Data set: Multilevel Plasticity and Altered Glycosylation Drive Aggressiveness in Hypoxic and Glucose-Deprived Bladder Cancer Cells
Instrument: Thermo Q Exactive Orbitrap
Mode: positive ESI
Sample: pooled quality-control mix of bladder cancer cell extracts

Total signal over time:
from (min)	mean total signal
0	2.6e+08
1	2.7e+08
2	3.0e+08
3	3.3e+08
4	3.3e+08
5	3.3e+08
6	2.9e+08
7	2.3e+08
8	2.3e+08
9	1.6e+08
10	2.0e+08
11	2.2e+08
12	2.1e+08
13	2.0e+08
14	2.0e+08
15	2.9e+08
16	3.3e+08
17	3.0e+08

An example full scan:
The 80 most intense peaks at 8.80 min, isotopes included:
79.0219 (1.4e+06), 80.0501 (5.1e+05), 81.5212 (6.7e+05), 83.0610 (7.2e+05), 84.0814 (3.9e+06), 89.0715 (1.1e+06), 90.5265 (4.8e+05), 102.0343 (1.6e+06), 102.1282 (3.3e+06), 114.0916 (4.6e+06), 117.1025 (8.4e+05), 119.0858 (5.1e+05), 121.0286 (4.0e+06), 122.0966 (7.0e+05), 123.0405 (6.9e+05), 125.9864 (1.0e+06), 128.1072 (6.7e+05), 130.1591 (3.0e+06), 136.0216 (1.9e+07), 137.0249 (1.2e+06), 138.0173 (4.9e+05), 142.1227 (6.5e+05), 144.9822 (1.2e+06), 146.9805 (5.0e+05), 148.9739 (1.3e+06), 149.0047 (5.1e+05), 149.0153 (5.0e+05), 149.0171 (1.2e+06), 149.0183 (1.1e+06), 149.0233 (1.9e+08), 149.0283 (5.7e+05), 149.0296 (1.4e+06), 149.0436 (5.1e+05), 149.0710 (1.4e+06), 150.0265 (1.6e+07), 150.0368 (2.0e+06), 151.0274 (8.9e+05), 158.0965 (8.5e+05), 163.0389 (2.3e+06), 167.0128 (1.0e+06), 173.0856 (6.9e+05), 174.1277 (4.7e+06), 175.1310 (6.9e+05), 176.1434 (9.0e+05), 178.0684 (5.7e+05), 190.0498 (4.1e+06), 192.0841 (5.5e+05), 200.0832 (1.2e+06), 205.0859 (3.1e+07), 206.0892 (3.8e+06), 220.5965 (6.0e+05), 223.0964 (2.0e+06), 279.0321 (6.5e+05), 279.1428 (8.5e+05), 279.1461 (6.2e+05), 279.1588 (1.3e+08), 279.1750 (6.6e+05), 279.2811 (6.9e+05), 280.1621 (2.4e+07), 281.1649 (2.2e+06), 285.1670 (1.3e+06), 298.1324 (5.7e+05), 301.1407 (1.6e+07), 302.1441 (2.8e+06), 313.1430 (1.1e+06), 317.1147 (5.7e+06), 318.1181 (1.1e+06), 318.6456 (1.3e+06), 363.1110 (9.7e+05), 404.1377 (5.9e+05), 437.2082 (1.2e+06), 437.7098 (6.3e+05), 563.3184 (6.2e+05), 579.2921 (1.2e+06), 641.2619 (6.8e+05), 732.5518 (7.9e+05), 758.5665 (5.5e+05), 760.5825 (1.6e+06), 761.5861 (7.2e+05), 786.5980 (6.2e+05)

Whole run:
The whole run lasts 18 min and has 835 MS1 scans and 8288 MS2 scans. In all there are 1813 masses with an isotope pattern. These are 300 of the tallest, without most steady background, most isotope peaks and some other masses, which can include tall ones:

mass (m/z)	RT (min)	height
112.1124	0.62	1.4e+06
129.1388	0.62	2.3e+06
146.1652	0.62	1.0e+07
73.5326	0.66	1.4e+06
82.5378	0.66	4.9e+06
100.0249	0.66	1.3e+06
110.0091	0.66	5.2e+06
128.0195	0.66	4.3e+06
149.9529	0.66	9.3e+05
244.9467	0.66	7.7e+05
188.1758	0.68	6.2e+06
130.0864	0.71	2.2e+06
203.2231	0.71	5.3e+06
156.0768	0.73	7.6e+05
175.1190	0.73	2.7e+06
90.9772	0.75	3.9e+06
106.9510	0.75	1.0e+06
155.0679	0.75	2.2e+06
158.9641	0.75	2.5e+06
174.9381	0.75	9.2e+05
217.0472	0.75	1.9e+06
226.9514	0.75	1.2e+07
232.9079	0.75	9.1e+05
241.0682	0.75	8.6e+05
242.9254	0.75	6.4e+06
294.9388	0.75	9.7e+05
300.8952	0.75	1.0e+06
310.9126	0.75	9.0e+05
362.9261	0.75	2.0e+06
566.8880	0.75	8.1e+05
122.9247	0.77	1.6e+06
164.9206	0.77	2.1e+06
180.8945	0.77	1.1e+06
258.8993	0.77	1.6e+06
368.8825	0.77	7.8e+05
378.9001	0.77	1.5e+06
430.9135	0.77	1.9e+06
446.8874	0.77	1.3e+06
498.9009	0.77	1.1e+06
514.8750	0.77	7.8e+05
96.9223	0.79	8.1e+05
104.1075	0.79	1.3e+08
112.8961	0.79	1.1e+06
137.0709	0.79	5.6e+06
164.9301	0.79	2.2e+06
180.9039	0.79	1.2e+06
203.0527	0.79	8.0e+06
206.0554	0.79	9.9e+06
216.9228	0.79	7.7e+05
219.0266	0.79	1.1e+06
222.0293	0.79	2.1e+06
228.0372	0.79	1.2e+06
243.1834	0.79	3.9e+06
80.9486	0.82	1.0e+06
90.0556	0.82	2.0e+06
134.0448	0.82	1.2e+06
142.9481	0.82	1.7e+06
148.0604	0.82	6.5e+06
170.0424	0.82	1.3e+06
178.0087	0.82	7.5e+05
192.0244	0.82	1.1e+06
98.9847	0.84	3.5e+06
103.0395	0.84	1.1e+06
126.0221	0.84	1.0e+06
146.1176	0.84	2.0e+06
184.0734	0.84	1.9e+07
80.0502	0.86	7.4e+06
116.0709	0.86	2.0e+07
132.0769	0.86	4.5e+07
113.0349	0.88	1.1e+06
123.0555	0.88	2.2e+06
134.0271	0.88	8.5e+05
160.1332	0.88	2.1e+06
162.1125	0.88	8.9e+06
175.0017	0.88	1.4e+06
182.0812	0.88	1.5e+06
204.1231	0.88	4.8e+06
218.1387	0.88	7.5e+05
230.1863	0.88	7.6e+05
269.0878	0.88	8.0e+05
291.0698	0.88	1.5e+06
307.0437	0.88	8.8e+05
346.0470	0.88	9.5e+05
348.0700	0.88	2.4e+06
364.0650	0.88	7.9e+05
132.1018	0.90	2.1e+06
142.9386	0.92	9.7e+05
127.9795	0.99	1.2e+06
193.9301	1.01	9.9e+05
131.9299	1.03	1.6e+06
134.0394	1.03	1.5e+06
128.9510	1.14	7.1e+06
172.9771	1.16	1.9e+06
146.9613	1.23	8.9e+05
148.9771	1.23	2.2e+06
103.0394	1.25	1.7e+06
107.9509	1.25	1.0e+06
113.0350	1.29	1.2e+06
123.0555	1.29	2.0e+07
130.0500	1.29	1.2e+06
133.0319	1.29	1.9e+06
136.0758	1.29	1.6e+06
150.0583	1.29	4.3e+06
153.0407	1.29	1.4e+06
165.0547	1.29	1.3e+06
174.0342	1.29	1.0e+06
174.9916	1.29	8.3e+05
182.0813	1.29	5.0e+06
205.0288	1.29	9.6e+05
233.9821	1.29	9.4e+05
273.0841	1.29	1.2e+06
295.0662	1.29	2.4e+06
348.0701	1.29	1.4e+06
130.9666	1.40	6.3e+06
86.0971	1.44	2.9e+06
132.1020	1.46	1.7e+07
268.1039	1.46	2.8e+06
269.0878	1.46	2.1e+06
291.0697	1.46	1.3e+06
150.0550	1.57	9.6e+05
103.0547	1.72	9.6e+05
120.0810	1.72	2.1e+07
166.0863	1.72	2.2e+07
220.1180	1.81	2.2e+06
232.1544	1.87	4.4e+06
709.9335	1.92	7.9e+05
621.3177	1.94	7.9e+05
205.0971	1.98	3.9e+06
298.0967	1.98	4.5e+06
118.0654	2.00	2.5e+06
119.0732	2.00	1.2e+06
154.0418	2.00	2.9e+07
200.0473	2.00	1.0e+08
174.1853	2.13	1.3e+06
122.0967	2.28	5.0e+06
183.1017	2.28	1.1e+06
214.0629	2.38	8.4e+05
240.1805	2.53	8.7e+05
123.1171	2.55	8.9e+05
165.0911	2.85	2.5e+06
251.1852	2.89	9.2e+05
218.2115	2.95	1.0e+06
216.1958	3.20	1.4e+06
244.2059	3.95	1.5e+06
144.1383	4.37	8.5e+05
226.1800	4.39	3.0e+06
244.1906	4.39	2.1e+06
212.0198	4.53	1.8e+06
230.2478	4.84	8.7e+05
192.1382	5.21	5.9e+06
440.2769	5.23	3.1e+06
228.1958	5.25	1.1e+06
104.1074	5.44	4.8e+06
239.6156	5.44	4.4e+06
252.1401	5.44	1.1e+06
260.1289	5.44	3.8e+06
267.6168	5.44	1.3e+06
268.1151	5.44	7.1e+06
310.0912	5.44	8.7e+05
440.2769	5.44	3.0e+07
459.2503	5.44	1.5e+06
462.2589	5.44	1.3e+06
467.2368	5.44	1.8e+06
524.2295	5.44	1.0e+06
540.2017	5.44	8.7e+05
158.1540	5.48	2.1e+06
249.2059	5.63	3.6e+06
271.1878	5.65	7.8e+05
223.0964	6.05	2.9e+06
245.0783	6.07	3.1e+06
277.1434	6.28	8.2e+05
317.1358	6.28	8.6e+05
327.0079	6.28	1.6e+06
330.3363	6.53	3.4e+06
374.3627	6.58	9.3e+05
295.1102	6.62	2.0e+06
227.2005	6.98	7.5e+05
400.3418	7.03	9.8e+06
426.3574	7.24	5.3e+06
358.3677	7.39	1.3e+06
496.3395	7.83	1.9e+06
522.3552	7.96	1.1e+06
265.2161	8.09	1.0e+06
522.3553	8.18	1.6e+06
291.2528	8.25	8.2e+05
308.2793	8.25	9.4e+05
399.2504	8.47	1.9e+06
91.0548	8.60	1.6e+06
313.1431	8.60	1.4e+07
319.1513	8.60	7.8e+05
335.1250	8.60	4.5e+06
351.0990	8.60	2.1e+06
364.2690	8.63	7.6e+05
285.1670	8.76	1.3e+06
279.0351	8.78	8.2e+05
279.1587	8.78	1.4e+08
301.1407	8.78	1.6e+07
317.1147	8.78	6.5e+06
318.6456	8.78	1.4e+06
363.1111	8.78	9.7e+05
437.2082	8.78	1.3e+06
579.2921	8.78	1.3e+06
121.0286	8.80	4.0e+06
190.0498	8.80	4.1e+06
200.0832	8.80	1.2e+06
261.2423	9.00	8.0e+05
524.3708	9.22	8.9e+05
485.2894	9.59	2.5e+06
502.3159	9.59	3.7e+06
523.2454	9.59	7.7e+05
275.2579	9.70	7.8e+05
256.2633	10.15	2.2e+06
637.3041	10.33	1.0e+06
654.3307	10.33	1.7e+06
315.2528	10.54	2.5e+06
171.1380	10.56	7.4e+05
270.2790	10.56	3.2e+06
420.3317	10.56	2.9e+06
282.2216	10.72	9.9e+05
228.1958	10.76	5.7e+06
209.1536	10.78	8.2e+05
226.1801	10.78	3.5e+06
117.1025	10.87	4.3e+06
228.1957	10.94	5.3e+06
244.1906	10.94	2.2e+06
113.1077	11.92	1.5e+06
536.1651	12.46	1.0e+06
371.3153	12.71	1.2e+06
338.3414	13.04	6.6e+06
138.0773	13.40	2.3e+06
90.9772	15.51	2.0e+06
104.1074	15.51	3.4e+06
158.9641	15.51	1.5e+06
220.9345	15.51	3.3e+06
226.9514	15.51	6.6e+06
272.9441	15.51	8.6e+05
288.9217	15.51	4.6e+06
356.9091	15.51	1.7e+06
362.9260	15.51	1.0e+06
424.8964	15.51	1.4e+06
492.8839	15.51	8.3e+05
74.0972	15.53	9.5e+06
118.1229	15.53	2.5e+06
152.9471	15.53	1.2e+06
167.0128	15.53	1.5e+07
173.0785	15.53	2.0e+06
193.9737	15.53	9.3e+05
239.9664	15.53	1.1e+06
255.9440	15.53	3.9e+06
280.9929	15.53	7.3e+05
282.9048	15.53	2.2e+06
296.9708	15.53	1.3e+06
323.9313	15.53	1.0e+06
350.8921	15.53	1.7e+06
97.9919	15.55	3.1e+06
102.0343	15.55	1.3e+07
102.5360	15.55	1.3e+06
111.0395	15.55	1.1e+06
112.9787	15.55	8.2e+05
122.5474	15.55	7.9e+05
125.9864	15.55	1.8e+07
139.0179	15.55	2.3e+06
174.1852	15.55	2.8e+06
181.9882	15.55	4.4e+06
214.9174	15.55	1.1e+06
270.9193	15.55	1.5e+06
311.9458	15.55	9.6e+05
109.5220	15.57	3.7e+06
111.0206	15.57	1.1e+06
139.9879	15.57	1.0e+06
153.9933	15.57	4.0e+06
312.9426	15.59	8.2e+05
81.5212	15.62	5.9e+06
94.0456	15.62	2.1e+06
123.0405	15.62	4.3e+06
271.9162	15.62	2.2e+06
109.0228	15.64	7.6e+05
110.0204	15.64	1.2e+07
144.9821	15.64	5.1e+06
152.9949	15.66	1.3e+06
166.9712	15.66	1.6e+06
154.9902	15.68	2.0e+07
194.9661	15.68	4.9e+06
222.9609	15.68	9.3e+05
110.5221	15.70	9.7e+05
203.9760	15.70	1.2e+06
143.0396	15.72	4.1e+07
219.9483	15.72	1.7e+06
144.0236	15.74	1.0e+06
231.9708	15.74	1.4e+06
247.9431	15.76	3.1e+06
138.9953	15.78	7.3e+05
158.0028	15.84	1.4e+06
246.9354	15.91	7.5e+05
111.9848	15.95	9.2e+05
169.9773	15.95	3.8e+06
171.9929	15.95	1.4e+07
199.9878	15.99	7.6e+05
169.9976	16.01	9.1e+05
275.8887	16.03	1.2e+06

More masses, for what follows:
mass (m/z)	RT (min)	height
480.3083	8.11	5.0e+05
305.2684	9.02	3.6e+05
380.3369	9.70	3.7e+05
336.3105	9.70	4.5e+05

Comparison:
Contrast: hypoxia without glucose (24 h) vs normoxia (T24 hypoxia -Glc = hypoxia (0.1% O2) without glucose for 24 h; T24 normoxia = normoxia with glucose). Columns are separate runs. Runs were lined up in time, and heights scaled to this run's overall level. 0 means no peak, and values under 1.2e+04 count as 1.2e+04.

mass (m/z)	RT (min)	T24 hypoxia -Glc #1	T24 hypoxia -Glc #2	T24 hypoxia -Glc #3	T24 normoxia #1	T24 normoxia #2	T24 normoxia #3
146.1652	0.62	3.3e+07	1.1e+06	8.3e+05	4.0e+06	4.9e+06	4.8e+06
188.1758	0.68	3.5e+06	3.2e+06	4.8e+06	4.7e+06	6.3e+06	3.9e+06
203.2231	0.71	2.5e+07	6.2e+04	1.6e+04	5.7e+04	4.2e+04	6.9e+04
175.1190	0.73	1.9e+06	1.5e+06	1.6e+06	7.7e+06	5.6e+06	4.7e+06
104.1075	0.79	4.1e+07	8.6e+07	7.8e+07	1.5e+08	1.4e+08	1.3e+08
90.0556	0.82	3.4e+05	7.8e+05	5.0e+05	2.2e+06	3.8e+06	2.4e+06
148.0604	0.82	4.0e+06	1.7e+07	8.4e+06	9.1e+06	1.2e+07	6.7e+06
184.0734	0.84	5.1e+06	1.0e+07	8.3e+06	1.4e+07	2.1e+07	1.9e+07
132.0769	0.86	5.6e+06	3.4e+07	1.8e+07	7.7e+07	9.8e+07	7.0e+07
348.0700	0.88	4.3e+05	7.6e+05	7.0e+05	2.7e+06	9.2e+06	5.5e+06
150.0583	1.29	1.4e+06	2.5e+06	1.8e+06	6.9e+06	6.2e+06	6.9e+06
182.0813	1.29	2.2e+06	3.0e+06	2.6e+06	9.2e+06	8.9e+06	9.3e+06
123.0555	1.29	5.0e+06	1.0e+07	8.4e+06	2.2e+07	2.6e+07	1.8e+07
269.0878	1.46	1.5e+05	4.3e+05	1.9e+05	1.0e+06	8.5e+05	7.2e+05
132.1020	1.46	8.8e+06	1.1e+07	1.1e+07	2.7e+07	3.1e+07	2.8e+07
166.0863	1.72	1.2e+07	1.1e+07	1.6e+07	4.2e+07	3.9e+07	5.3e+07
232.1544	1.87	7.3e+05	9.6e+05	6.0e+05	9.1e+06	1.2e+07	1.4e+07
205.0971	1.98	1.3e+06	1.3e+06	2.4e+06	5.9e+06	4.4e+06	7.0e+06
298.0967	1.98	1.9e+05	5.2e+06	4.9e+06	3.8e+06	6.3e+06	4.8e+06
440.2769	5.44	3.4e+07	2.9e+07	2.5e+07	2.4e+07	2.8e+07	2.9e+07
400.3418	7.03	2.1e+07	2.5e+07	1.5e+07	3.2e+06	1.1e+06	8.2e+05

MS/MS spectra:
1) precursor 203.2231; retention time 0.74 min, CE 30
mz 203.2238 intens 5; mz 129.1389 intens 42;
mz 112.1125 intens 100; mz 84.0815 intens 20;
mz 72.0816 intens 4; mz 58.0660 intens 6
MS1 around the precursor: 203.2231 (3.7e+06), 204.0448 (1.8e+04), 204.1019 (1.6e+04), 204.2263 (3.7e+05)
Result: Putatively Spermine (C10H26N4, [M+H]+): NCCCNCCCCNCCCN. (Organic nitrogen compounds / Organonitrogen compounds).
Peaks: 58.0660 C3H8N+ | 72.0816 C4H10N+ | 84.0815 C5H10N+ | 129.1389 C7H17N2+ (C3H10N2 lost) | 203.2238 C10H27N4+ (precursor)

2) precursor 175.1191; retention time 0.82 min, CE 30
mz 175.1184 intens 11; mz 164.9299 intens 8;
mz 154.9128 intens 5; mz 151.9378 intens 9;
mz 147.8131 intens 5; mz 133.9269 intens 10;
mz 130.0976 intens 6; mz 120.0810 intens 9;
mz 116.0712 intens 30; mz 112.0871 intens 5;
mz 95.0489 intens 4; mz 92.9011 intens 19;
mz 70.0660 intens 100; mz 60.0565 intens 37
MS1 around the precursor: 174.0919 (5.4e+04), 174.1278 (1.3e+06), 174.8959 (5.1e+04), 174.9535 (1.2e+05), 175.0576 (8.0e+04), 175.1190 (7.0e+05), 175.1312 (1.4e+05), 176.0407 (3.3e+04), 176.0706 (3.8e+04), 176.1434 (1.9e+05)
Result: [M+H]+ of C6H14N4O2. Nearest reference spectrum Arginine, N=C(N)NCCCC(N)C(=O)O; the fit is partial, so an isomer is as likely. Belongs to Organic acids and derivatives / Carboxylic acids and derivatives.
Peaks: 70.0660 C4H8N+ | 112.0871 C5H10N3+ (CH5NO2 lost) | 116.0712 C5H10NO2+ (CH5N3 lost) | 130.0976 C5H12N3O+ (CH3NO lost) | 175.1184 C6H15N4O2+ (precursor)

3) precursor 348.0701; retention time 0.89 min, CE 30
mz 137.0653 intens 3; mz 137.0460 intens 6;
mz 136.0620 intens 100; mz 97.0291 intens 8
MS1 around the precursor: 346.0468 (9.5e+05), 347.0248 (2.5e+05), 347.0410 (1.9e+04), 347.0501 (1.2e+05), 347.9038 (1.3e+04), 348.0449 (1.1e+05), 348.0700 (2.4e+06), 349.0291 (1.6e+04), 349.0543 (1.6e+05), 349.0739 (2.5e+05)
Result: [M+H]+ of C10H14N5O7P, probably adenosine 5'-monophosphate, Nc1ncnc2c1ncn2C1OC(COP(=O)(O)O)C(O)C1O. Class: Purine nucleotides.
Peaks: 97.0291 C5H5O2+ | 137.0460 C5H5N4O+
Ranked candidates for C10H14N5O7P [M+H]+: adenosine 5'-monophosphate, Nc1ncnc2c1ncn2C1OC(COP(=O)(O)O)C(O)C1O, p=0.79 | 2'-Adenylic acid, Nc1ncnc2c1ncn2C1OC(CO)C(O)C1OP(=O)(O)O, p=0.05 | 3'-AMP, Nc1ncnc2c1ncn2C1OC(CO)C(OP(=O)(O)O)C1O, p=0.04 | 7-(5-O-phosphono-ribofuranosyl)-7H-purin-2-amine, N=c1nc2ncn(C3OC(COP(=O)(O)O)C(O)C3O)c2c[nH]1, p=0.03 | something else, p=0.09

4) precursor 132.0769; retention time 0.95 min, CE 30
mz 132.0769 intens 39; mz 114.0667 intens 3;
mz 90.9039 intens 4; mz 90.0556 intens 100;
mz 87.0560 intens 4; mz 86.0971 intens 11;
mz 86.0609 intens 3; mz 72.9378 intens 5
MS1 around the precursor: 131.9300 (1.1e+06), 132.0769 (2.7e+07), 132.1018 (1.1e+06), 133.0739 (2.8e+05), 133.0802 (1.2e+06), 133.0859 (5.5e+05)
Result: [M+H]+ of C4H9N3O2, probably Creatine, CN(CC(=O)O)C(=N)N. Class: Carboxylic acids and derivatives.
Peaks: 87.0560 C3H7N2O+ (CH3NO lost) | 90.0556 C3H8NO2+ (CH2N2 lost) | 132.0769 C4H10N3O2+ (precursor)
Ranked candidates for C4H9N3O2 [M+H]+: Creatine, CN(CC(=O)O)C(=N)N, p=0.88 | something else, p=0.12

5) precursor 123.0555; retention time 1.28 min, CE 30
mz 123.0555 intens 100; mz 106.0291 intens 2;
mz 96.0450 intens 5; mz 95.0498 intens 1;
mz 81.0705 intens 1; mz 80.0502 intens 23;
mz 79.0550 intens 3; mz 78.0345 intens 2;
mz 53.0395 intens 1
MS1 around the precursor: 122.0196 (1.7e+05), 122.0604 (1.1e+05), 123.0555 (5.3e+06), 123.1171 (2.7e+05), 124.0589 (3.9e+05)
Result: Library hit: Nicotinamide; C6H6N2O; [M+H]+; NC(=O)c1cccnc1. (Pyridines and derivatives).
Peaks: 53.0395 C4H5+ (C2H2N2O lost) | 78.0345 C5H4N+ (CH3NO lost) | 80.0502 C5H6N+ (HNCO lost) | 96.0450 C5H6NO+ (HCN lost) | 106.0291 C6H4NO+ (NH3 lost) | 123.0555 C6H7N2O+ (precursor)

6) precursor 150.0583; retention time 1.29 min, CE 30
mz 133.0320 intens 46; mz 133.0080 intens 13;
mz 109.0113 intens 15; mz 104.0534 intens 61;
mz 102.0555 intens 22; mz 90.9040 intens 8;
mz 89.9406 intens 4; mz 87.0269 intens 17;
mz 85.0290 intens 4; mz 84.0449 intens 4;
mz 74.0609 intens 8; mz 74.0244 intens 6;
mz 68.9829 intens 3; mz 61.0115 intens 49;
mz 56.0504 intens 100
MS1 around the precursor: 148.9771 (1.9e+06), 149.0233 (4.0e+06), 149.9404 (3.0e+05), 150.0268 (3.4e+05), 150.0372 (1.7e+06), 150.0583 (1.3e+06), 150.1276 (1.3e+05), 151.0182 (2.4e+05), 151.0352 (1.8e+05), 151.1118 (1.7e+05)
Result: Methionine, C5H11NO2S, [M+H]+, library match (level 2). SMILES CSCCC(N)C(=O)O. Belongs to Organic acids and derivatives > Carboxylic acids and derivatives.
Peaks: 56.0504 C3H6N+ (C2H6O2S lost) | 61.0115 C2H5S+ (C3H7NO2 lost) | 74.0244 C2H4NO2+ (C3H8S lost) | 74.0609 C3H8NO+ (C2H4OS lost) | 84.0449 C4H6NO+ | 85.0290 C4H5O2+ | 87.0269 C4H7S+ (CH5NO2 lost) | 102.0555 C4H8NO2+ (CH4S lost) | 104.0534 C4H10NS+ (CH2O2 lost) | 133.0320 C5H9O2S+ (NH3 lost)

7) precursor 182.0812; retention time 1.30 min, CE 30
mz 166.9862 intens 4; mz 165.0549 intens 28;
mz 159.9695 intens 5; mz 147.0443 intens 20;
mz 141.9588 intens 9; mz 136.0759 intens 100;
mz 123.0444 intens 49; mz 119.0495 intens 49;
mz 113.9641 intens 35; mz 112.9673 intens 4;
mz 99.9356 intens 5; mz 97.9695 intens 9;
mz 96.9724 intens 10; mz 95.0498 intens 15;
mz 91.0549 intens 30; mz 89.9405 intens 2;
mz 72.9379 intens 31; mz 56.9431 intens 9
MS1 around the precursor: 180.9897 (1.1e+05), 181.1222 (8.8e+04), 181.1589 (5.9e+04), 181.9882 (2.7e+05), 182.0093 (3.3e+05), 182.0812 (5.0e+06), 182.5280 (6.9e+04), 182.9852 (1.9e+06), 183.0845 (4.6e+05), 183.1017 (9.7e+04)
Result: Tentatively Tyrosine, NC(Cc1ccc(O)cc1)C(=O)O (C9H11NO3, [M+H]+). This scan alone may not settle the call.
Peaks: 91.0549 C7H7+ (C2H5NO3 lost) | 95.0498 C6H7O+ (C3H5NO2 lost) | 119.0495 C8H7O+ (CH5NO2 lost) | 123.0444 C7H7O2+ (C2H5NO lost) | 136.0759 C8H10NO+ (CH2O2 lost) | 147.0443 C9H7O2+ (H2O + NH3 lost) | 165.0549 C9H9O3+ (NH3 lost)
Ranked candidates for C9H11NO3 [M+H]+: Tyrosine, NC(Cc1ccc(O)cc1)C(=O)O, p=0.66 | something else, p=0.34

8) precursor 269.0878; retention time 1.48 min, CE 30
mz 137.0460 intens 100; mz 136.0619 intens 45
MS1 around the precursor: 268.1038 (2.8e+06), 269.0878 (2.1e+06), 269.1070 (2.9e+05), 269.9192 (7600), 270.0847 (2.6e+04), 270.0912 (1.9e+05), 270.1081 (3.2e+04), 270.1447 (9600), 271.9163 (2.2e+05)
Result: Tentatively Inosine, O=c1nc[nH]c2c1ncn2C1OC(CO)C(O)C1O (C10H12N4O5, [M+H]+). Class: Purine nucleosides.
Peaks: 136.0619 C4H10NO4+ | 137.0460 C5H5N4O+
Ranked candidates for C10H12N4O5 [M+H]+: Inosine, O=c1nc[nH]c2c1ncn2C1OC(CO)C(O)C1O, p=0.68 | Allopurinol riboside, OCC1OC(n2ncc3c(O)ncnc32)C(O)C1O, p=0.15 | something else, p=0.17

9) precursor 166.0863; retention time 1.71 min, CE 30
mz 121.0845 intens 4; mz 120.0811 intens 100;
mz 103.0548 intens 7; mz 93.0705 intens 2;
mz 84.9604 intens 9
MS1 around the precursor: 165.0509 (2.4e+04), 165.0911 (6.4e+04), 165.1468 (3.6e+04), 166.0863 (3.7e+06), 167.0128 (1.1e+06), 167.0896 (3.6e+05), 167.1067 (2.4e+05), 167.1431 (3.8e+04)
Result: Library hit: Phenylalanine; C9H11NO2; [M+H]+; NC(Cc1ccccc1)C(=O)O. (Organic acids and derivatives > Carboxylic acids and derivatives).
Peaks: 93.0705 C7H9+ (C2H3NO2 lost) | 103.0548 C8H7+ (CH5NO2 lost) | 120.0811 C8H10N+ (CH2O2 lost)

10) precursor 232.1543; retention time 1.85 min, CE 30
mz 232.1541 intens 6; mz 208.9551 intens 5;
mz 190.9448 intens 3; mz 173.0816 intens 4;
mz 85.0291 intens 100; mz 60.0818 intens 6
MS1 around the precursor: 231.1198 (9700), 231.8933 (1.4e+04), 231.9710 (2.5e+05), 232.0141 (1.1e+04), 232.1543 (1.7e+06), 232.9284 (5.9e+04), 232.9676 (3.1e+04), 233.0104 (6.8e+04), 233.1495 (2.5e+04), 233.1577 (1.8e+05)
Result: Fragments are those of a acylcarnitine. Mass fits CAR 4:0, C11H21NO4, as [M+H]+. Branching and the place of the chain on the backbone are not determined.
Peaks: 60.0818 C3H10N+ | 85.0291 C4H5O2+ | 232.1541 C11H22NO4+ (precursor)

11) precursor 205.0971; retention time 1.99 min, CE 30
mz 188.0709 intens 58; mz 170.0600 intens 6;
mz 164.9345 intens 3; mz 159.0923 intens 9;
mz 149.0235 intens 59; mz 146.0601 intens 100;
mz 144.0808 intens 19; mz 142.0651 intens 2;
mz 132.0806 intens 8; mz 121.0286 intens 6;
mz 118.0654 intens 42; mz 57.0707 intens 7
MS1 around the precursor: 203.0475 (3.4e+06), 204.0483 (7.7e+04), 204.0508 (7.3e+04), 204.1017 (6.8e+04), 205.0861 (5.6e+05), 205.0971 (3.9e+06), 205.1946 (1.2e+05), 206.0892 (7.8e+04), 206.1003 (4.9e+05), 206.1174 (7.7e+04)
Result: Putatively Tryptophan (C11H12N2O2, [M+H]+): c1[nH]c2ccccc2c1CC(N)C(=O)O. Class: Organoheterocyclic compounds / Indoles and derivatives.
Peaks: 57.0707 C4H9+ | 118.0654 C8H8N+ (C3H5NO2 lost) | 121.0286 C7H5O2+ (C4H8N2 lost) | 132.0806 C9H10N+ (C2H3NO2 lost) | 142.0651 C10H8N+ (CH5NO2 lost) | 144.0808 C10H10N+ (CH3NO2 lost) | 146.0601 C9H8NO+ (C2H5NO lost) | 159.0923 C10H11N2+ tryptophan immonium | 170.0600 C11H8NO+ (H2O + NH3 lost) | 188.0709 C11H10NO2+ (NH3 lost)

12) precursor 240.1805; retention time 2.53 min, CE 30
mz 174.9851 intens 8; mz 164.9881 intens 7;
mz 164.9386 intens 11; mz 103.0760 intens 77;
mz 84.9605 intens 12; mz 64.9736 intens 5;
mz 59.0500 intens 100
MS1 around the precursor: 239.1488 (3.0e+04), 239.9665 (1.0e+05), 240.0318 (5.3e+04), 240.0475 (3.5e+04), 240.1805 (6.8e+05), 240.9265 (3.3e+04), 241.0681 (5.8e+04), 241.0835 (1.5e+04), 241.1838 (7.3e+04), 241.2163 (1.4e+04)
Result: [M+NH4]+ of C10H22O5: Tetraglyme, COCCOCCOCCOCCOC. Class: Organooxygen compounds.
Peaks: 59.0500 C3H7O+ | 103.0760 C5H11O2+
Ranked candidates for C10H22O5 [M+NH4]+: Tetraglyme, COCCOCCOCCOCCOC, p=0.95 | something else, p=0.05

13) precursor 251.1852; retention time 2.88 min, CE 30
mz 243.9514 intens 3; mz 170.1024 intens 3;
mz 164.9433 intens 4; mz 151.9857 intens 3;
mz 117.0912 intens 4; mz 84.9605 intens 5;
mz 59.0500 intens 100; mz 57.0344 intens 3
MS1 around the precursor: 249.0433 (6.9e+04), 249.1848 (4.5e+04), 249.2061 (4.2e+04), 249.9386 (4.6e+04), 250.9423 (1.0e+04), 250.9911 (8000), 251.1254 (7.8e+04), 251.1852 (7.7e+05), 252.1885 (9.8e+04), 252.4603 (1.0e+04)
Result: Tentatively Tetrapropylene glycol, CC(O)COC(C)COC(C)COC(C)CO (C12H26O5, [M+H]+). Class: Organooxygen compounds.
Peaks: 59.0500 C3H7O+
Ranked candidates for C12H26O5 [M+H]+: Tetrapropylene glycol, CC(O)COC(C)COC(C)COC(C)CO, p=0.51 | CC(O)COCC(C)OC(C)COCC(C)O, p=0.07 | 1-[2-[2-(2-hydroxypropoxy)propoxy]propoxy]propan-2-ol, CC(O)COCC(C)OCC(C)OCC(C)O, p=0.06 | 3-[3-[3-(3-hydroxypropoxy)propoxy]propoxy]propan-1-ol, OCCCOCCCOCCCOCCCO, p=0.04 | something else, p=0.32

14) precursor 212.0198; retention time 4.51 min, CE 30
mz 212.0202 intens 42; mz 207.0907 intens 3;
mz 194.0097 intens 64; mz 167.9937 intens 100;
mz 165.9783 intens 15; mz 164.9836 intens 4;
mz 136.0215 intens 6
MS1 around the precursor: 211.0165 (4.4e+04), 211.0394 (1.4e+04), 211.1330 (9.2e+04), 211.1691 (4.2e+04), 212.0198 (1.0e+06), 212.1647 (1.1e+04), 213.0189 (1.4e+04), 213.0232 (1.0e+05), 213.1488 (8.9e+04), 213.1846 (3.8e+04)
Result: Tentatively 2-(1,3-benzothiazol-2-ylsulfanyl)ethanol, OCCSc1nc2ccccc2s1 or a related isomer (C9H9NOS2, [M+H]+). Class: Benzothiazoles.
Peaks: 136.0215 C7H6NS+ (C2H4OS lost) | 165.9783 C7H4NS2+ (C2H6O lost) | 167.9937 C7H6NS2+ (C2H4O lost) | 194.0097 C9H8NS2+ (H2O lost) | 212.0202 C9H10NOS2+ (precursor)
Ranked candidates for C9H9NOS2 [M+H]+: 2-(1,3-benzothiazol-2-ylsulfanyl)ethanol, OCCSc1nc2ccccc2s1, p=0.47 | something else, p=0.53

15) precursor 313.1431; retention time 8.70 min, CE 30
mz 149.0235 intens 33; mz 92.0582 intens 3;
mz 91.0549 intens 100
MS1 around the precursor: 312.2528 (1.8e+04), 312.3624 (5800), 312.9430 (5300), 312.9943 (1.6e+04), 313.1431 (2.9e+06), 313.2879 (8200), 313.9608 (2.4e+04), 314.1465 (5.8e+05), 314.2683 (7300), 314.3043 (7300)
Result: [M+H]+ of C19H20O4: Benzyl butyl phthalate, CCCCOC(=O)c1ccccc1C(=O)OCc1ccccc1, or an isomer much like it. Class: Benzene and substituted derivatives.
Peaks: 91.0549 C7H7+ | 149.0235 C8H5O3+

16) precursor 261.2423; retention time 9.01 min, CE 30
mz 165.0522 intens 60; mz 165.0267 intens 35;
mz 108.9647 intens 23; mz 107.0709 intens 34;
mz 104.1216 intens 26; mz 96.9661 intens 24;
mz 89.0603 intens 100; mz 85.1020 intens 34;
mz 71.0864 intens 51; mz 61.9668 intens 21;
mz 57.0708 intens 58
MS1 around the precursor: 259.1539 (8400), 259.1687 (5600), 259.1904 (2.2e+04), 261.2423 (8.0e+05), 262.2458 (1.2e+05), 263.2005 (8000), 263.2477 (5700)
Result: Likely 2-(2-undecoxyethoxy)ethanol, CCCCCCCCCCCOCCOCCO or a close isomer (C15H32O3, [M+H]+). Class: Organooxygen compounds.
Peaks: 57.0708 C4H9+ | 71.0864 C5H11+ | 85.1020 C6H13+ | 107.0709 C4H11O3+

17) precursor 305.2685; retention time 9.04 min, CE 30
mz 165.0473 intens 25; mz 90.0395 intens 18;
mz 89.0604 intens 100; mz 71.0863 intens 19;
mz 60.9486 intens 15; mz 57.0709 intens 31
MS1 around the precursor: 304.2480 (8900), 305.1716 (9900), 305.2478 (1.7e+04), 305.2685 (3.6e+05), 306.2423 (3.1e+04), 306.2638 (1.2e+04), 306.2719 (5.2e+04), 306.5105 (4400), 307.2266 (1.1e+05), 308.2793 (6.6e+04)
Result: Tentatively 2-[2-(2-undecoxyethoxy)ethoxy]ethanol, CCCCCCCCCCCOCCOCCOCCO or a related isomer (C17H36O4, [M+H]+). Class: Organooxygen compounds.
Peaks: 57.0709 C4H9+ | 71.0863 C5H11+

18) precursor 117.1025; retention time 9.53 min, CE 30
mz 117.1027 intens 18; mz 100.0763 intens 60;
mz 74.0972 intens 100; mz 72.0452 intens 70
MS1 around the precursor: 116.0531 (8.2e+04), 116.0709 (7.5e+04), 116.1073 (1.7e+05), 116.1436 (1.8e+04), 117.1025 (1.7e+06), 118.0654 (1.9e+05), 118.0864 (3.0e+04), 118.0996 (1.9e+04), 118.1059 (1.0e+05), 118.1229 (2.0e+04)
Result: [M+H]+ of C5H12N2O, probably 1,1-diethylurea, CCN(CC)C(N)=O. Class: Organic carbonic acids and derivatives.
Peaks: 72.0452 C3H6NO+ (C2H7N lost) | 74.0972 C4H12N+ (HNCO lost) | 100.0763 C5H10NO+ (NH3 lost) | 117.1027 C5H13N2O+ (precursor)
Ranked candidates for C5H12N2O [M+H]+: 1,1-diethylurea, CCN(CC)C(N)=O, p=0.75 | something else, p=0.25

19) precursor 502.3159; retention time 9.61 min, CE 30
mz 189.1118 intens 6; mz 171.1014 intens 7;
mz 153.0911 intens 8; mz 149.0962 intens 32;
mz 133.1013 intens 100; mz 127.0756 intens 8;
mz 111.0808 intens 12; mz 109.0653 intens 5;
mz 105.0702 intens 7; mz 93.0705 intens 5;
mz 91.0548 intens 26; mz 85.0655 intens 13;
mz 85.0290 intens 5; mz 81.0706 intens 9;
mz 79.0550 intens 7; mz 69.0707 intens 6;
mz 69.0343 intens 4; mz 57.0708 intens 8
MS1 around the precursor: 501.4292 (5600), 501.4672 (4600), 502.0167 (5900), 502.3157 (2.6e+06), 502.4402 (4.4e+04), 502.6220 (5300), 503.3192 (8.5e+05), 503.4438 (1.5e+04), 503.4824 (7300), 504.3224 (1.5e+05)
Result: C29H40O6, [M+NH4]+: c1(CCC)ccc(C2OC(CCC)C3OC(c4ccc(CCC)cc4)OC(C(O)CO)C3O2)cc1 or an isomer (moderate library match). Belongs to Benzenoids > Benzene and substituted derivatives.
Peaks: 79.0550 C6H7+ | 85.0655 C5H9O+ | 91.0548 C7H7+ | 105.0702 C8H9+ | 109.0653 C7H9O+ | 133.1013 C10H13+ | 149.0962 C10H13O+ | 153.0911 C9H13O2+ | 171.1014 C9H15O3+

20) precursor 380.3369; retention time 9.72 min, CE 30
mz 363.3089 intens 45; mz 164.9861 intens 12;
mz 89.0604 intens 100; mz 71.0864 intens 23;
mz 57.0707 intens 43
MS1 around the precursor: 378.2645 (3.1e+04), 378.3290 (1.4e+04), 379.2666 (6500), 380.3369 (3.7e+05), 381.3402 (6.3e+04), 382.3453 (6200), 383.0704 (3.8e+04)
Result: Tentatively 3,6,9,12-Tetraoxatetracosan-1-ol, CCCCCCCCCCCCOCCOCCOCCOCCO or a related isomer (C20H42O5, [M+NH4]+). Class: Organooxygen compounds.
Peaks: 57.0707 C4H9+ | 71.0864 C5H11+

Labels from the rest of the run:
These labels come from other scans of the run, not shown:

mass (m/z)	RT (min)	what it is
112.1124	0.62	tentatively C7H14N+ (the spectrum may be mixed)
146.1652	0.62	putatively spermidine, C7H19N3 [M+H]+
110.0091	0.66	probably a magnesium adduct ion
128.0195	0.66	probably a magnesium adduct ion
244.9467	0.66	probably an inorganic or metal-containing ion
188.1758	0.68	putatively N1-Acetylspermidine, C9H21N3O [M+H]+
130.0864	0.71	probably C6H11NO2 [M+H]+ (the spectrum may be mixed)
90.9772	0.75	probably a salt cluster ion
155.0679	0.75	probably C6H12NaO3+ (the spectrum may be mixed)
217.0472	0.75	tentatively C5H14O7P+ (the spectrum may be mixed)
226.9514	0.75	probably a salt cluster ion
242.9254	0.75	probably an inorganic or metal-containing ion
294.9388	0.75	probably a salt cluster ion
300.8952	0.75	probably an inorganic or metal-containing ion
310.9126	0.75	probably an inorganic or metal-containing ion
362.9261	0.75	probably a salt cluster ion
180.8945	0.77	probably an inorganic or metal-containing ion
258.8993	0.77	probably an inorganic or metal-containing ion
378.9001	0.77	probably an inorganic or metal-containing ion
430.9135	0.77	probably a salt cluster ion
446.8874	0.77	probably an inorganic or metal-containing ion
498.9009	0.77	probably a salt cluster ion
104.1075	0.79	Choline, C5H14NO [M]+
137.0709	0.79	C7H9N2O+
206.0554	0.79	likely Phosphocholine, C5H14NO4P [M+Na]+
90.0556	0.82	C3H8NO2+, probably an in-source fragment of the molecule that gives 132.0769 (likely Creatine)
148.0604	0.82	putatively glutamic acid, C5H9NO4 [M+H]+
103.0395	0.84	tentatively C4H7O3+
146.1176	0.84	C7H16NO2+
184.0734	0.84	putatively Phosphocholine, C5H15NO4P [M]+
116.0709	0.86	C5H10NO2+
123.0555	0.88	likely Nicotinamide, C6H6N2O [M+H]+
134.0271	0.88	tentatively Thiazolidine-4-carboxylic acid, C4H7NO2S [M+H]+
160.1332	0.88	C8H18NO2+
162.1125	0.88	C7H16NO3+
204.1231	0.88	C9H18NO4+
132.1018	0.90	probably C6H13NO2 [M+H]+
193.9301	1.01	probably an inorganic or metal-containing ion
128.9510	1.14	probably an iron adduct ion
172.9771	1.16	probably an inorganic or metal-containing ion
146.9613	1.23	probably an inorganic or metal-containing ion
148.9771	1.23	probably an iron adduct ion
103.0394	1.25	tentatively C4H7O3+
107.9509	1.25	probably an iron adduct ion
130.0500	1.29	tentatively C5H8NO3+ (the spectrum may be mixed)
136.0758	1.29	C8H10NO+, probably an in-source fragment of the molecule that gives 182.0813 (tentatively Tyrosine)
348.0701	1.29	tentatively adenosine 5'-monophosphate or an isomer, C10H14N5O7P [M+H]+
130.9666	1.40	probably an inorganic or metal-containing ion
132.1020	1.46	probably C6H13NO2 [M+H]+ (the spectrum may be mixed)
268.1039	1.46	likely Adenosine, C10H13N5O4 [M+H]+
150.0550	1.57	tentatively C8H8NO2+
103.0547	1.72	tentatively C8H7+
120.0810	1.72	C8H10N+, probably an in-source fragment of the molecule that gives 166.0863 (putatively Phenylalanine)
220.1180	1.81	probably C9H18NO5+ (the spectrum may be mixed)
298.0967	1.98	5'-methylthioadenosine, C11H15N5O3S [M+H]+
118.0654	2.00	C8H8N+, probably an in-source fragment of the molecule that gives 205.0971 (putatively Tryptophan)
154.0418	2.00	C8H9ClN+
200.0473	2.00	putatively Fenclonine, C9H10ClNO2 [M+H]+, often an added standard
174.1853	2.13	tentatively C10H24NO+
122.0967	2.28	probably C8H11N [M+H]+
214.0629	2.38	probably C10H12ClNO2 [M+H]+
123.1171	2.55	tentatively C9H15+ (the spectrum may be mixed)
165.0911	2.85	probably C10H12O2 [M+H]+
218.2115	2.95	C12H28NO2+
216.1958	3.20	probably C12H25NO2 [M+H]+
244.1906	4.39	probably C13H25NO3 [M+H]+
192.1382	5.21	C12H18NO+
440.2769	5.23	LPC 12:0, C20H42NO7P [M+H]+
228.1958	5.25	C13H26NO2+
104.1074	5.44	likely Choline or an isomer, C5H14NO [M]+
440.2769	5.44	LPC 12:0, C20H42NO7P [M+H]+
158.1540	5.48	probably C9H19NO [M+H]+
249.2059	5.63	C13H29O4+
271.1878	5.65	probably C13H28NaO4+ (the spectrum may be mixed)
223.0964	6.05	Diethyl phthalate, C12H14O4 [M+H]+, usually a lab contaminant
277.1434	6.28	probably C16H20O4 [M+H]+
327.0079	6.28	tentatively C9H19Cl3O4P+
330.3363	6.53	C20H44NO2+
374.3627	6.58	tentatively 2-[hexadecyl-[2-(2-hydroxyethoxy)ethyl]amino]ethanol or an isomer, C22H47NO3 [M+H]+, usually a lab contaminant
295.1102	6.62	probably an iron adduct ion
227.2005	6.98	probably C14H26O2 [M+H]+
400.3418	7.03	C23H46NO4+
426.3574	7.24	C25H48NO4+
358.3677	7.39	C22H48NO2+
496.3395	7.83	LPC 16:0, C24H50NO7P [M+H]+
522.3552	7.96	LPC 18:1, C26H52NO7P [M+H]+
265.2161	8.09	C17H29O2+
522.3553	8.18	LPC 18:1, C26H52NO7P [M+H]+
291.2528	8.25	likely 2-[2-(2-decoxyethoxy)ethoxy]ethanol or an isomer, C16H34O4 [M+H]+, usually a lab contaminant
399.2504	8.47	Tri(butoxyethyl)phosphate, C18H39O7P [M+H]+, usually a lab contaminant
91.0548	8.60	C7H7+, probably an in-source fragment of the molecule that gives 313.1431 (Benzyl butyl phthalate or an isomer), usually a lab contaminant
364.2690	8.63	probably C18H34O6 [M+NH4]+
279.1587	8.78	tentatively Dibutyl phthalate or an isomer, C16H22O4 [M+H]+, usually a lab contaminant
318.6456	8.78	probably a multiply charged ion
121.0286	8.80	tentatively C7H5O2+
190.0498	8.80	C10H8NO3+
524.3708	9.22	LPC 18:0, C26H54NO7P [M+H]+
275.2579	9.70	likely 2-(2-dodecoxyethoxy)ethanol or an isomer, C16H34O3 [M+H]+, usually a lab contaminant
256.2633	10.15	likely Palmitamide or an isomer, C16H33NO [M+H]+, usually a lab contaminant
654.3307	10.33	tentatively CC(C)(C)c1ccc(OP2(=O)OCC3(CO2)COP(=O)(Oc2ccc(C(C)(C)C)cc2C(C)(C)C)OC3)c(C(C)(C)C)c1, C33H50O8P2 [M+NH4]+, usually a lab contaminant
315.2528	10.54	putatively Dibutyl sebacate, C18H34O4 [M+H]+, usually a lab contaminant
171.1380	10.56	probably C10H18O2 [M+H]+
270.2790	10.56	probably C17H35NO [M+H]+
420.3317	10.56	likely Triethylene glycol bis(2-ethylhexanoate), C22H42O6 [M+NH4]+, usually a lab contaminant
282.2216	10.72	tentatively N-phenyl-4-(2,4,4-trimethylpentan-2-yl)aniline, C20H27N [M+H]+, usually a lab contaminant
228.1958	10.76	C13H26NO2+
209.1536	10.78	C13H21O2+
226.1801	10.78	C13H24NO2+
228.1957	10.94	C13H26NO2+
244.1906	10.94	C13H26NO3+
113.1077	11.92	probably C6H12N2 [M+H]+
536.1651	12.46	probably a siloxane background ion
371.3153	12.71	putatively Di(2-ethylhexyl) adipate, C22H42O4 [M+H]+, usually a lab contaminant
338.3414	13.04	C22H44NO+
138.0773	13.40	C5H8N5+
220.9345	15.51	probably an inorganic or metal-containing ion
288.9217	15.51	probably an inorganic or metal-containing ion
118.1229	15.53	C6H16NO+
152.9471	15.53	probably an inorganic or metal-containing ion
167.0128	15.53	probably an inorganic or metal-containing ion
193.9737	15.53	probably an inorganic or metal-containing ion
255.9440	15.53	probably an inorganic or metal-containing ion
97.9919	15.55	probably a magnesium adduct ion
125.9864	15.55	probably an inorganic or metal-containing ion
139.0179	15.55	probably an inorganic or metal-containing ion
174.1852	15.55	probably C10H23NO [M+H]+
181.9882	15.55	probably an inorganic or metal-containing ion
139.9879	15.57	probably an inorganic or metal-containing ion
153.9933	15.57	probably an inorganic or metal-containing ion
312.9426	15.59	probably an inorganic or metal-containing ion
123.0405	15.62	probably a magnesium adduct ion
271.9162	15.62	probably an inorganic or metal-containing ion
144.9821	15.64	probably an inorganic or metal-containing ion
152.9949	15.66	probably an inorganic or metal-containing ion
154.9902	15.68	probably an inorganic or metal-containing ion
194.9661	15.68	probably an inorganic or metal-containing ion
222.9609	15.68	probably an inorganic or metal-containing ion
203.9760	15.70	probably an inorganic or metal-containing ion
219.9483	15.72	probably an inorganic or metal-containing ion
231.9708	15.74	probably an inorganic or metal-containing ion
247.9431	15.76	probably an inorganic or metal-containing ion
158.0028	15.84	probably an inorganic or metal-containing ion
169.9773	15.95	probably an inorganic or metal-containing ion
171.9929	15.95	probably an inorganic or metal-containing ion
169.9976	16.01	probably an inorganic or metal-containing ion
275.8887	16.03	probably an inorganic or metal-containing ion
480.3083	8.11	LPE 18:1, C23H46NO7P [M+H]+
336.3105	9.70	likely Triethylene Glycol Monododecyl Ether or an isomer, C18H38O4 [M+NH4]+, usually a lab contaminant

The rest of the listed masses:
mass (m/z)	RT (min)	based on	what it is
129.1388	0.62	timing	probably [M+H-NH3]+ of the molecule that gives 146.1652 (putatively spermidine)
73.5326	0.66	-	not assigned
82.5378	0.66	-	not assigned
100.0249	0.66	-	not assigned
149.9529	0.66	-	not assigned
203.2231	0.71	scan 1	putatively Spermine, C10H26N4 [M+H]+
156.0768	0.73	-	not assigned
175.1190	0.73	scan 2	tentatively Arginine or an isomer, C6H14N4O2 [M+H]+
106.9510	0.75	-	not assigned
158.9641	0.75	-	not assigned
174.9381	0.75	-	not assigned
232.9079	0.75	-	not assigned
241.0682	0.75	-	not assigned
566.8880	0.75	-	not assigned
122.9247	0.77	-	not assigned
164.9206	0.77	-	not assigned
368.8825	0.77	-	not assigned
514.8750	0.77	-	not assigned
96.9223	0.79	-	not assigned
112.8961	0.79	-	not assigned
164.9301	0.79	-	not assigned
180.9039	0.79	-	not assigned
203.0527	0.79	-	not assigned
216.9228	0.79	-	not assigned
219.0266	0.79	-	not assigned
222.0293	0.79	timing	probably [M+K]+ of the molecule that gives 206.0554 (likely Phosphocholine)
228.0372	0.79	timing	probably [M+2Na-H]+ of the molecule that gives 206.0554 (likely Phosphocholine)
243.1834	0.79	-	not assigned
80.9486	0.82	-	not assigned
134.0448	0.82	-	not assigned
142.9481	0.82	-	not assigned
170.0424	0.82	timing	probably [M+Na]+ of the molecule that gives 148.0604 (putatively glutamic acid)
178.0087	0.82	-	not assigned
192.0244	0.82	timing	probably [M+2Na-H]+ of the molecule that gives 148.0604 (putatively glutamic acid)
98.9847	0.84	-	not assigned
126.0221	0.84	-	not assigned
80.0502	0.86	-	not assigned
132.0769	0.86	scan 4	likely Creatine, C4H9N3O2 [M+H]+
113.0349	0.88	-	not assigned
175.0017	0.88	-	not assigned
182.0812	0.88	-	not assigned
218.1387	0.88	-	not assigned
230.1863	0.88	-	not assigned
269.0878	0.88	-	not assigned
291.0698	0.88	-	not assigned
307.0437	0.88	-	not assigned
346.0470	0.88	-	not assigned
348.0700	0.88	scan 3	likely adenosine 5'-monophosphate, C10H14N5O7P [M+H]+
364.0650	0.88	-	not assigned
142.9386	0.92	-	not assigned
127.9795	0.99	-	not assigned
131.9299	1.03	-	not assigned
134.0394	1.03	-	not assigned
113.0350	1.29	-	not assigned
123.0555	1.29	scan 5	putatively Nicotinamide, C6H6N2O [M+H]+
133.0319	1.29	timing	probably [M+H-NH3]+ of the molecule that gives 150.0583 (putatively Methionine)
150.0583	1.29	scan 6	putatively Methionine, C5H11NO2S [M+H]+
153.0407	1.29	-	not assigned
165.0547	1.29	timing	probably [M+H-NH3]+ of the molecule that gives 182.0813 (tentatively Tyrosine)
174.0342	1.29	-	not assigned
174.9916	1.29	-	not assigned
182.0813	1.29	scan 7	tentatively Tyrosine, C9H11NO3 [M+H]+
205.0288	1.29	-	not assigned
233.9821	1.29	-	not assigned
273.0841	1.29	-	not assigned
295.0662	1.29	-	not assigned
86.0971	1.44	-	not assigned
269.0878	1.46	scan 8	tentatively Inosine, C10H12N4O5 [M+H]+
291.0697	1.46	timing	probably [M+Na]+ of the molecule that gives 269.0878 (tentatively Inosine)
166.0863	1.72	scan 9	putatively Phenylalanine, C9H11NO2 [M+H]+
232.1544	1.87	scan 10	CAR 4:0, C11H21NO4 [M+H]+
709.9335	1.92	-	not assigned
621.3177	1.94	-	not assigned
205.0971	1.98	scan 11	putatively Tryptophan, C11H12N2O2 [M+H]+
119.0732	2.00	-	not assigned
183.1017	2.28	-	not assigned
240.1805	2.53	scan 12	Tetraglyme, C10H22O5 [M+NH4]+, usually a lab contaminant
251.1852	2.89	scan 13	tentatively Tetrapropylene glycol, C12H26O5 [M+H]+, usually a lab contaminant
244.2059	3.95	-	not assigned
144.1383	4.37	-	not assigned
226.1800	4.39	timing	probably [M+H-H2O]+ of the molecule that gives 244.1906 (C13H25NO3)
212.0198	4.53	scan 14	tentatively 2-(1,3-benzothiazol-2-ylsulfanyl)ethanol or an isomer, C9H9NOS2 [M+H]+, usually a lab contaminant
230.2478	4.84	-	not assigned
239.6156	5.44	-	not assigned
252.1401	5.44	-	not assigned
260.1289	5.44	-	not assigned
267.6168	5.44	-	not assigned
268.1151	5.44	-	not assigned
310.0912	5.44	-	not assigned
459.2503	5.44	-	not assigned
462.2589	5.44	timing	probably [M+Na]+ of the molecule that gives 440.2769 (LPC 12:0)
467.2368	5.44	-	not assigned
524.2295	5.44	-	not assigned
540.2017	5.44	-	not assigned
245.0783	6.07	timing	probably [M+Na]+ of the molecule that gives 223.0964 (Diethyl phthalate), usually a lab contaminant
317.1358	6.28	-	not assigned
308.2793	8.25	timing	probably [M+NH4]+ of the molecule that gives 291.2528 (likely 2-[2-(2-decoxyethoxy)ethoxy]ethanol or an isomer), usually a lab contaminant
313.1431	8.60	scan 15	Benzyl butyl phthalate or an isomer, C19H20O4 [M+H]+, usually a lab contaminant
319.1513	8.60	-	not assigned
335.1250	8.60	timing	probably [M+Na]+ of the molecule that gives 313.1431 (Benzyl butyl phthalate or an isomer), usually a lab contaminant
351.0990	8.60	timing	probably [M+K]+ of the molecule that gives 313.1431 (Benzyl butyl phthalate or an isomer), usually a lab contaminant
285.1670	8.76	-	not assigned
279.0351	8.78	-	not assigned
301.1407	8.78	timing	probably [M+Na]+ of the molecule that gives 279.1587 (tentatively Dibutyl phthalate or an isomer), usually a lab contaminant
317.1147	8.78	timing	probably [M+K]+ of the molecule that gives 279.1587 (tentatively Dibutyl phthalate or an isomer), usually a lab contaminant
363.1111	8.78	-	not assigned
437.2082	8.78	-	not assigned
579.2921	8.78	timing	probably [2M+Na]+ of the molecule that gives 279.1587 (tentatively Dibutyl phthalate or an isomer), usually a lab contaminant
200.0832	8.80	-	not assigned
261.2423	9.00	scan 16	likely 2-(2-undecoxyethoxy)ethanol or an isomer, C15H32O3 [M+H]+, usually a lab contaminant
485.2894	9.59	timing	probably [M+H]+ of the molecule that gives 502.3159 (C29H40O6)
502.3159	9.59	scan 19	tentatively CCCc1ccc(C2OC(C(O)CO)C3OC(c4ccc(CCC)cc4)OC(CCC)C3O2)cc1 or an isomer, C29H40O6 [M+NH4]+
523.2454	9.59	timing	probably [M+K]+ of the molecule that gives 502.3159 (C29H40O6)
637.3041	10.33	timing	probably [M+H]+ of the molecule that gives 654.3307 (C33H50O8P2), usually a lab contaminant
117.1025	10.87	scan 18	likely 1,1-diethylurea, C5H12N2O [M+H]+, usually a lab contaminant
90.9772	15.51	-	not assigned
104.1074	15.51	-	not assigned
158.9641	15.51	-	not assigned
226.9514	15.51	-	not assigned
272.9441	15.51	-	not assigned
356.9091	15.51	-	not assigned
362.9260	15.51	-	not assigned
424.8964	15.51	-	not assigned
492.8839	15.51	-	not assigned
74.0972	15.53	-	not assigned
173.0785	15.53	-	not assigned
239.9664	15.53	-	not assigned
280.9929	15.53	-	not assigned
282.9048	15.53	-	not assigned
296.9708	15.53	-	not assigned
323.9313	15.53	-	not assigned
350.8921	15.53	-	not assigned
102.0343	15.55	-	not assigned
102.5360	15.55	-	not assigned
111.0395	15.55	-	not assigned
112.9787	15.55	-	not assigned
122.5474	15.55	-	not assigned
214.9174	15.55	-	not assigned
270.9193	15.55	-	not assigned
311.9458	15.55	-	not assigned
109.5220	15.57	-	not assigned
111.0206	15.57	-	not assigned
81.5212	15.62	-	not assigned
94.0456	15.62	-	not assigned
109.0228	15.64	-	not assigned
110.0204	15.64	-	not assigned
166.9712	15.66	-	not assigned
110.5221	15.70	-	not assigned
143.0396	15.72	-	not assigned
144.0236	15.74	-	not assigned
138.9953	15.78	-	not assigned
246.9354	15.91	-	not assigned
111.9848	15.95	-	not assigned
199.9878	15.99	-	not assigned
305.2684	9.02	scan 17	tentatively 2-[2-(2-undecoxyethoxy)ethoxy]ethanol or an isomer, C17H36O4 [M+H]+, usually a lab contaminant
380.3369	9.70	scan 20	tentatively 3,6,9,12-Tetraoxatetracosan-1-ol or an isomer, C20H42O5 [M+NH4]+, usually a lab contaminant

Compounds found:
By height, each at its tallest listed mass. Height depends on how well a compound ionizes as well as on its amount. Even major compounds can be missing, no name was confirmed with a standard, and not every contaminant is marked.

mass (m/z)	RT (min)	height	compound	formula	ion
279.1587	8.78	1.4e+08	tentatively Dibutyl phthalate or an isomer, usually a lab contaminant	C16H22O4	[M+H]+
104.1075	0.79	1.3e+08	Choline	C5H14NO	[M]+
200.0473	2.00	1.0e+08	putatively Fenclonine, often an added standard	C9H10ClNO2	[M+H]+
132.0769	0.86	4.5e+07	likely Creatine	C4H9N3O2	[M+H]+
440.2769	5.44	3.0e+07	LPC 12:0	C20H42NO7P	[M+H]+
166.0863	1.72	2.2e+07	putatively Phenylalanine	C9H11NO2	[M+H]+
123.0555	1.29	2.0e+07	putatively Nicotinamide	C6H6N2O	[M+H]+
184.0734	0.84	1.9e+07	putatively Phosphocholine	C5H15NO4P	[M]+
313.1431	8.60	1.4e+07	Benzyl butyl phthalate or an isomer, usually a lab contaminant	C19H20O4	[M+H]+
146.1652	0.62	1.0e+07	putatively spermidine	C7H19N3	[M+H]+
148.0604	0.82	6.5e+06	putatively glutamic acid	C5H9NO4	[M+H]+
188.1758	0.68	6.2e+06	putatively N1-Acetylspermidine	C9H21N3O	[M+H]+
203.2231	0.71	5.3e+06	putatively Spermine	C10H26N4	[M+H]+
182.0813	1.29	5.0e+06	tentatively Tyrosine	C9H11NO3	[M+H]+
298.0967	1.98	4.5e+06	5'-methylthioadenosine	C11H15N5O3S	[M+H]+
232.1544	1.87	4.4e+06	CAR 4:0	C11H21NO4	[M+H]+
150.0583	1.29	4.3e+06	putatively Methionine	C5H11NO2S	[M+H]+
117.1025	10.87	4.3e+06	likely 1,1-diethylurea, usually a lab contaminant	C5H12N2O	[M+H]+
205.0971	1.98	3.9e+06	putatively Tryptophan	C11H12N2O2	[M+H]+
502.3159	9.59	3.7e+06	tentatively CCCc1ccc(C2OC(C(O)CO)C3OC(c4ccc(CCC)cc4)OC(CCC)C3O2)cc1 or an isomer	C29H40O6	[M+NH4]+
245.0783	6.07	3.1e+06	Diethyl phthalate, usually a lab contaminant	C12H14O4	probably [M+Na]+
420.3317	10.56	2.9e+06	likely Triethylene glycol bis(2-ethylhexanoate), usually a lab contaminant	C22H42O6	[M+NH4]+
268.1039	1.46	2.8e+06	likely Adenosine	C10H13N5O4	[M+H]+
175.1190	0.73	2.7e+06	tentatively Arginine or an isomer	C6H14N4O2	[M+H]+
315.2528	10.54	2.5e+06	putatively Dibutyl sebacate, usually a lab contaminant	C18H34O4	[M+H]+
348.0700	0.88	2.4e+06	likely adenosine 5'-monophosphate	C10H14N5O7P	[M+H]+
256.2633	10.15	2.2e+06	likely Palmitamide or an isomer, usually a lab contaminant	C16H33NO	[M+H]+
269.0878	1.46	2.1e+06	tentatively Inosine	C10H12N4O5	[M+H]+
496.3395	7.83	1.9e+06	LPC 16:0	C24H50NO7P	[M+H]+
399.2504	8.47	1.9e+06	Tri(butoxyethyl)phosphate, usually a lab contaminant	C18H39O7P	[M+H]+
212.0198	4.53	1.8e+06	tentatively 2-(1,3-benzothiazol-2-ylsulfanyl)ethanol or an isomer, usually a lab contaminant	C9H9NOS2	[M+H]+
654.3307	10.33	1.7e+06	tentatively CC(C)(C)c1ccc(OP2(=O)OCC3(CO2)COP(=O)(Oc2ccc(C(C)(C)C)cc2C(C)(C)C)OC3)c(C(C)(C)C)c1, usually a lab contaminant	C33H50O8P2	[M+NH4]+
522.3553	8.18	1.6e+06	LPC 18:1	C26H52NO7P	[M+H]+
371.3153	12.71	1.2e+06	putatively Di(2-ethylhexyl) adipate, usually a lab contaminant	C22H42O4	[M+H]+
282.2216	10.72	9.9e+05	tentatively N-phenyl-4-(2,4,4-trimethylpentan-2-yl)aniline, usually a lab contaminant	C20H27N	[M+H]+
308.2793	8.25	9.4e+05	likely 2-[2-(2-decoxyethoxy)ethoxy]ethanol or an isomer, usually a lab contaminant	C16H34O4	probably [M+NH4]+
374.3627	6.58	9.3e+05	tentatively 2-[hexadecyl-[2-(2-hydroxyethoxy)ethyl]amino]ethanol or an isomer, usually a lab contaminant	C22H47NO3	[M+H]+
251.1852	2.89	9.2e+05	tentatively Tetrapropylene glycol, usually a lab contaminant	C12H26O5	[M+H]+
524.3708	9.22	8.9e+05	LPC 18:0	C26H54NO7P	[M+H]+
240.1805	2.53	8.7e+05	Tetraglyme, usually a lab contaminant	C10H22O5	[M+NH4]+
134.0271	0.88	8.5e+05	tentatively Thiazolidine-4-carboxylic acid	C4H7NO2S	[M+H]+
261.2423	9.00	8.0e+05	likely 2-(2-undecoxyethoxy)ethanol or an isomer, usually a lab contaminant	C15H32O3	[M+H]+
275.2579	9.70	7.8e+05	likely 2-(2-dodecoxyethoxy)ethanol or an isomer, usually a lab contaminant	C16H34O3	[M+H]+
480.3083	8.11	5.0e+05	LPE 18:1	C23H46NO7P	[M+H]+
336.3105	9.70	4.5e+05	likely Triethylene Glycol Monododecyl Ether or an isomer, usually a lab contaminant	C18H38O4	[M+NH4]+
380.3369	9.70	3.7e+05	tentatively 3,6,9,12-Tetraoxatetracosan-1-ol or an isomer, usually a lab contaminant	C20H42O5	[M+NH4]+
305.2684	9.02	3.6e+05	tentatively 2-[2-(2-undecoxyethoxy)ethoxy]ethanol or an isomer, usually a lab contaminant	C17H36O4	[M+H]+

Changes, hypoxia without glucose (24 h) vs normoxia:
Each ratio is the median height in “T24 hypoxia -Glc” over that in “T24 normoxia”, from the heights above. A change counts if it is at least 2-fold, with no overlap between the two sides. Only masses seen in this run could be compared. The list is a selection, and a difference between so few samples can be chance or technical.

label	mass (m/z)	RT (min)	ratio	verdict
C23H46NO4+	400.3418	7.03	19	more in T24 hypoxia -Glc
putatively Spermine, C10H26N4 [M+H]+	203.2231	0.71	1.1	not clearly different
LPC 12:0, C20H42NO7P [M+H]+	440.2769	5.44	1	not clearly different
5'-methylthioadenosine, C11H15N5O3S [M+H]+	298.0967	1.98	1	not clearly different
putatively glutamic acid, C5H9NO4 [M+H]+	148.0604	0.82	0.92	not clearly different
putatively N1-Acetylspermidine, C9H21N3O [M+H]+	188.1758	0.68	0.74	not clearly different
Choline, C5H14NO [M]+	104.1075	0.79	0.56	not clearly different
putatively Phosphocholine, C5H15NO4P [M]+	184.0734	0.84	0.44	less in T24 hypoxia -Glc
probably C6H13NO2 [M+H]+ (the spectrum may be mixed)	132.1020	1.46	0.39	less in T24 hypoxia -Glc
putatively Nicotinamide, C6H6N2O [M+H]+	123.0555	1.29	0.38	less in T24 hypoxia -Glc
putatively Phenylalanine, C9H11NO2 [M+H]+	166.0863	1.72	0.29	less in T24 hypoxia -Glc
tentatively Arginine or an isomer, C6H14N4O2 [M+H]+	175.1190	0.73	0.29	less in T24 hypoxia -Glc
tentatively Tyrosine, C9H11NO3 [M+H]+	182.0813	1.29	0.28	less in T24 hypoxia -Glc
putatively Methionine, C5H11NO2S [M+H]+	150.0583	1.29	0.26	less in T24 hypoxia -Glc
likely Creatine, C4H9N3O2 [M+H]+	132.0769	0.86	0.23	less in T24 hypoxia -Glc
putatively spermidine, C7H19N3 [M+H]+	146.1652	0.62	0.23	not clearly different
tentatively Inosine, C10H12N4O5 [M+H]+	269.0878	1.46	0.22	less in T24 hypoxia -Glc
putatively Tryptophan, C11H12N2O2 [M+H]+	205.0971	1.98	0.22	less in T24 hypoxia -Glc
C3H8NO2+, probably an in-source fragment of the molecule that gives 132.0769 (likely Creatine)	90.0556	0.82	0.21	less in T24 hypoxia -Glc
likely adenosine 5'-monophosphate, C10H14N5O7P [M+H]+	348.0700	0.88	0.13	less in T24 hypoxia -Glc
CAR 4:0, C11H21NO4 [M+H]+	232.1544	1.87	0.061	less in T24 hypoxia -Glc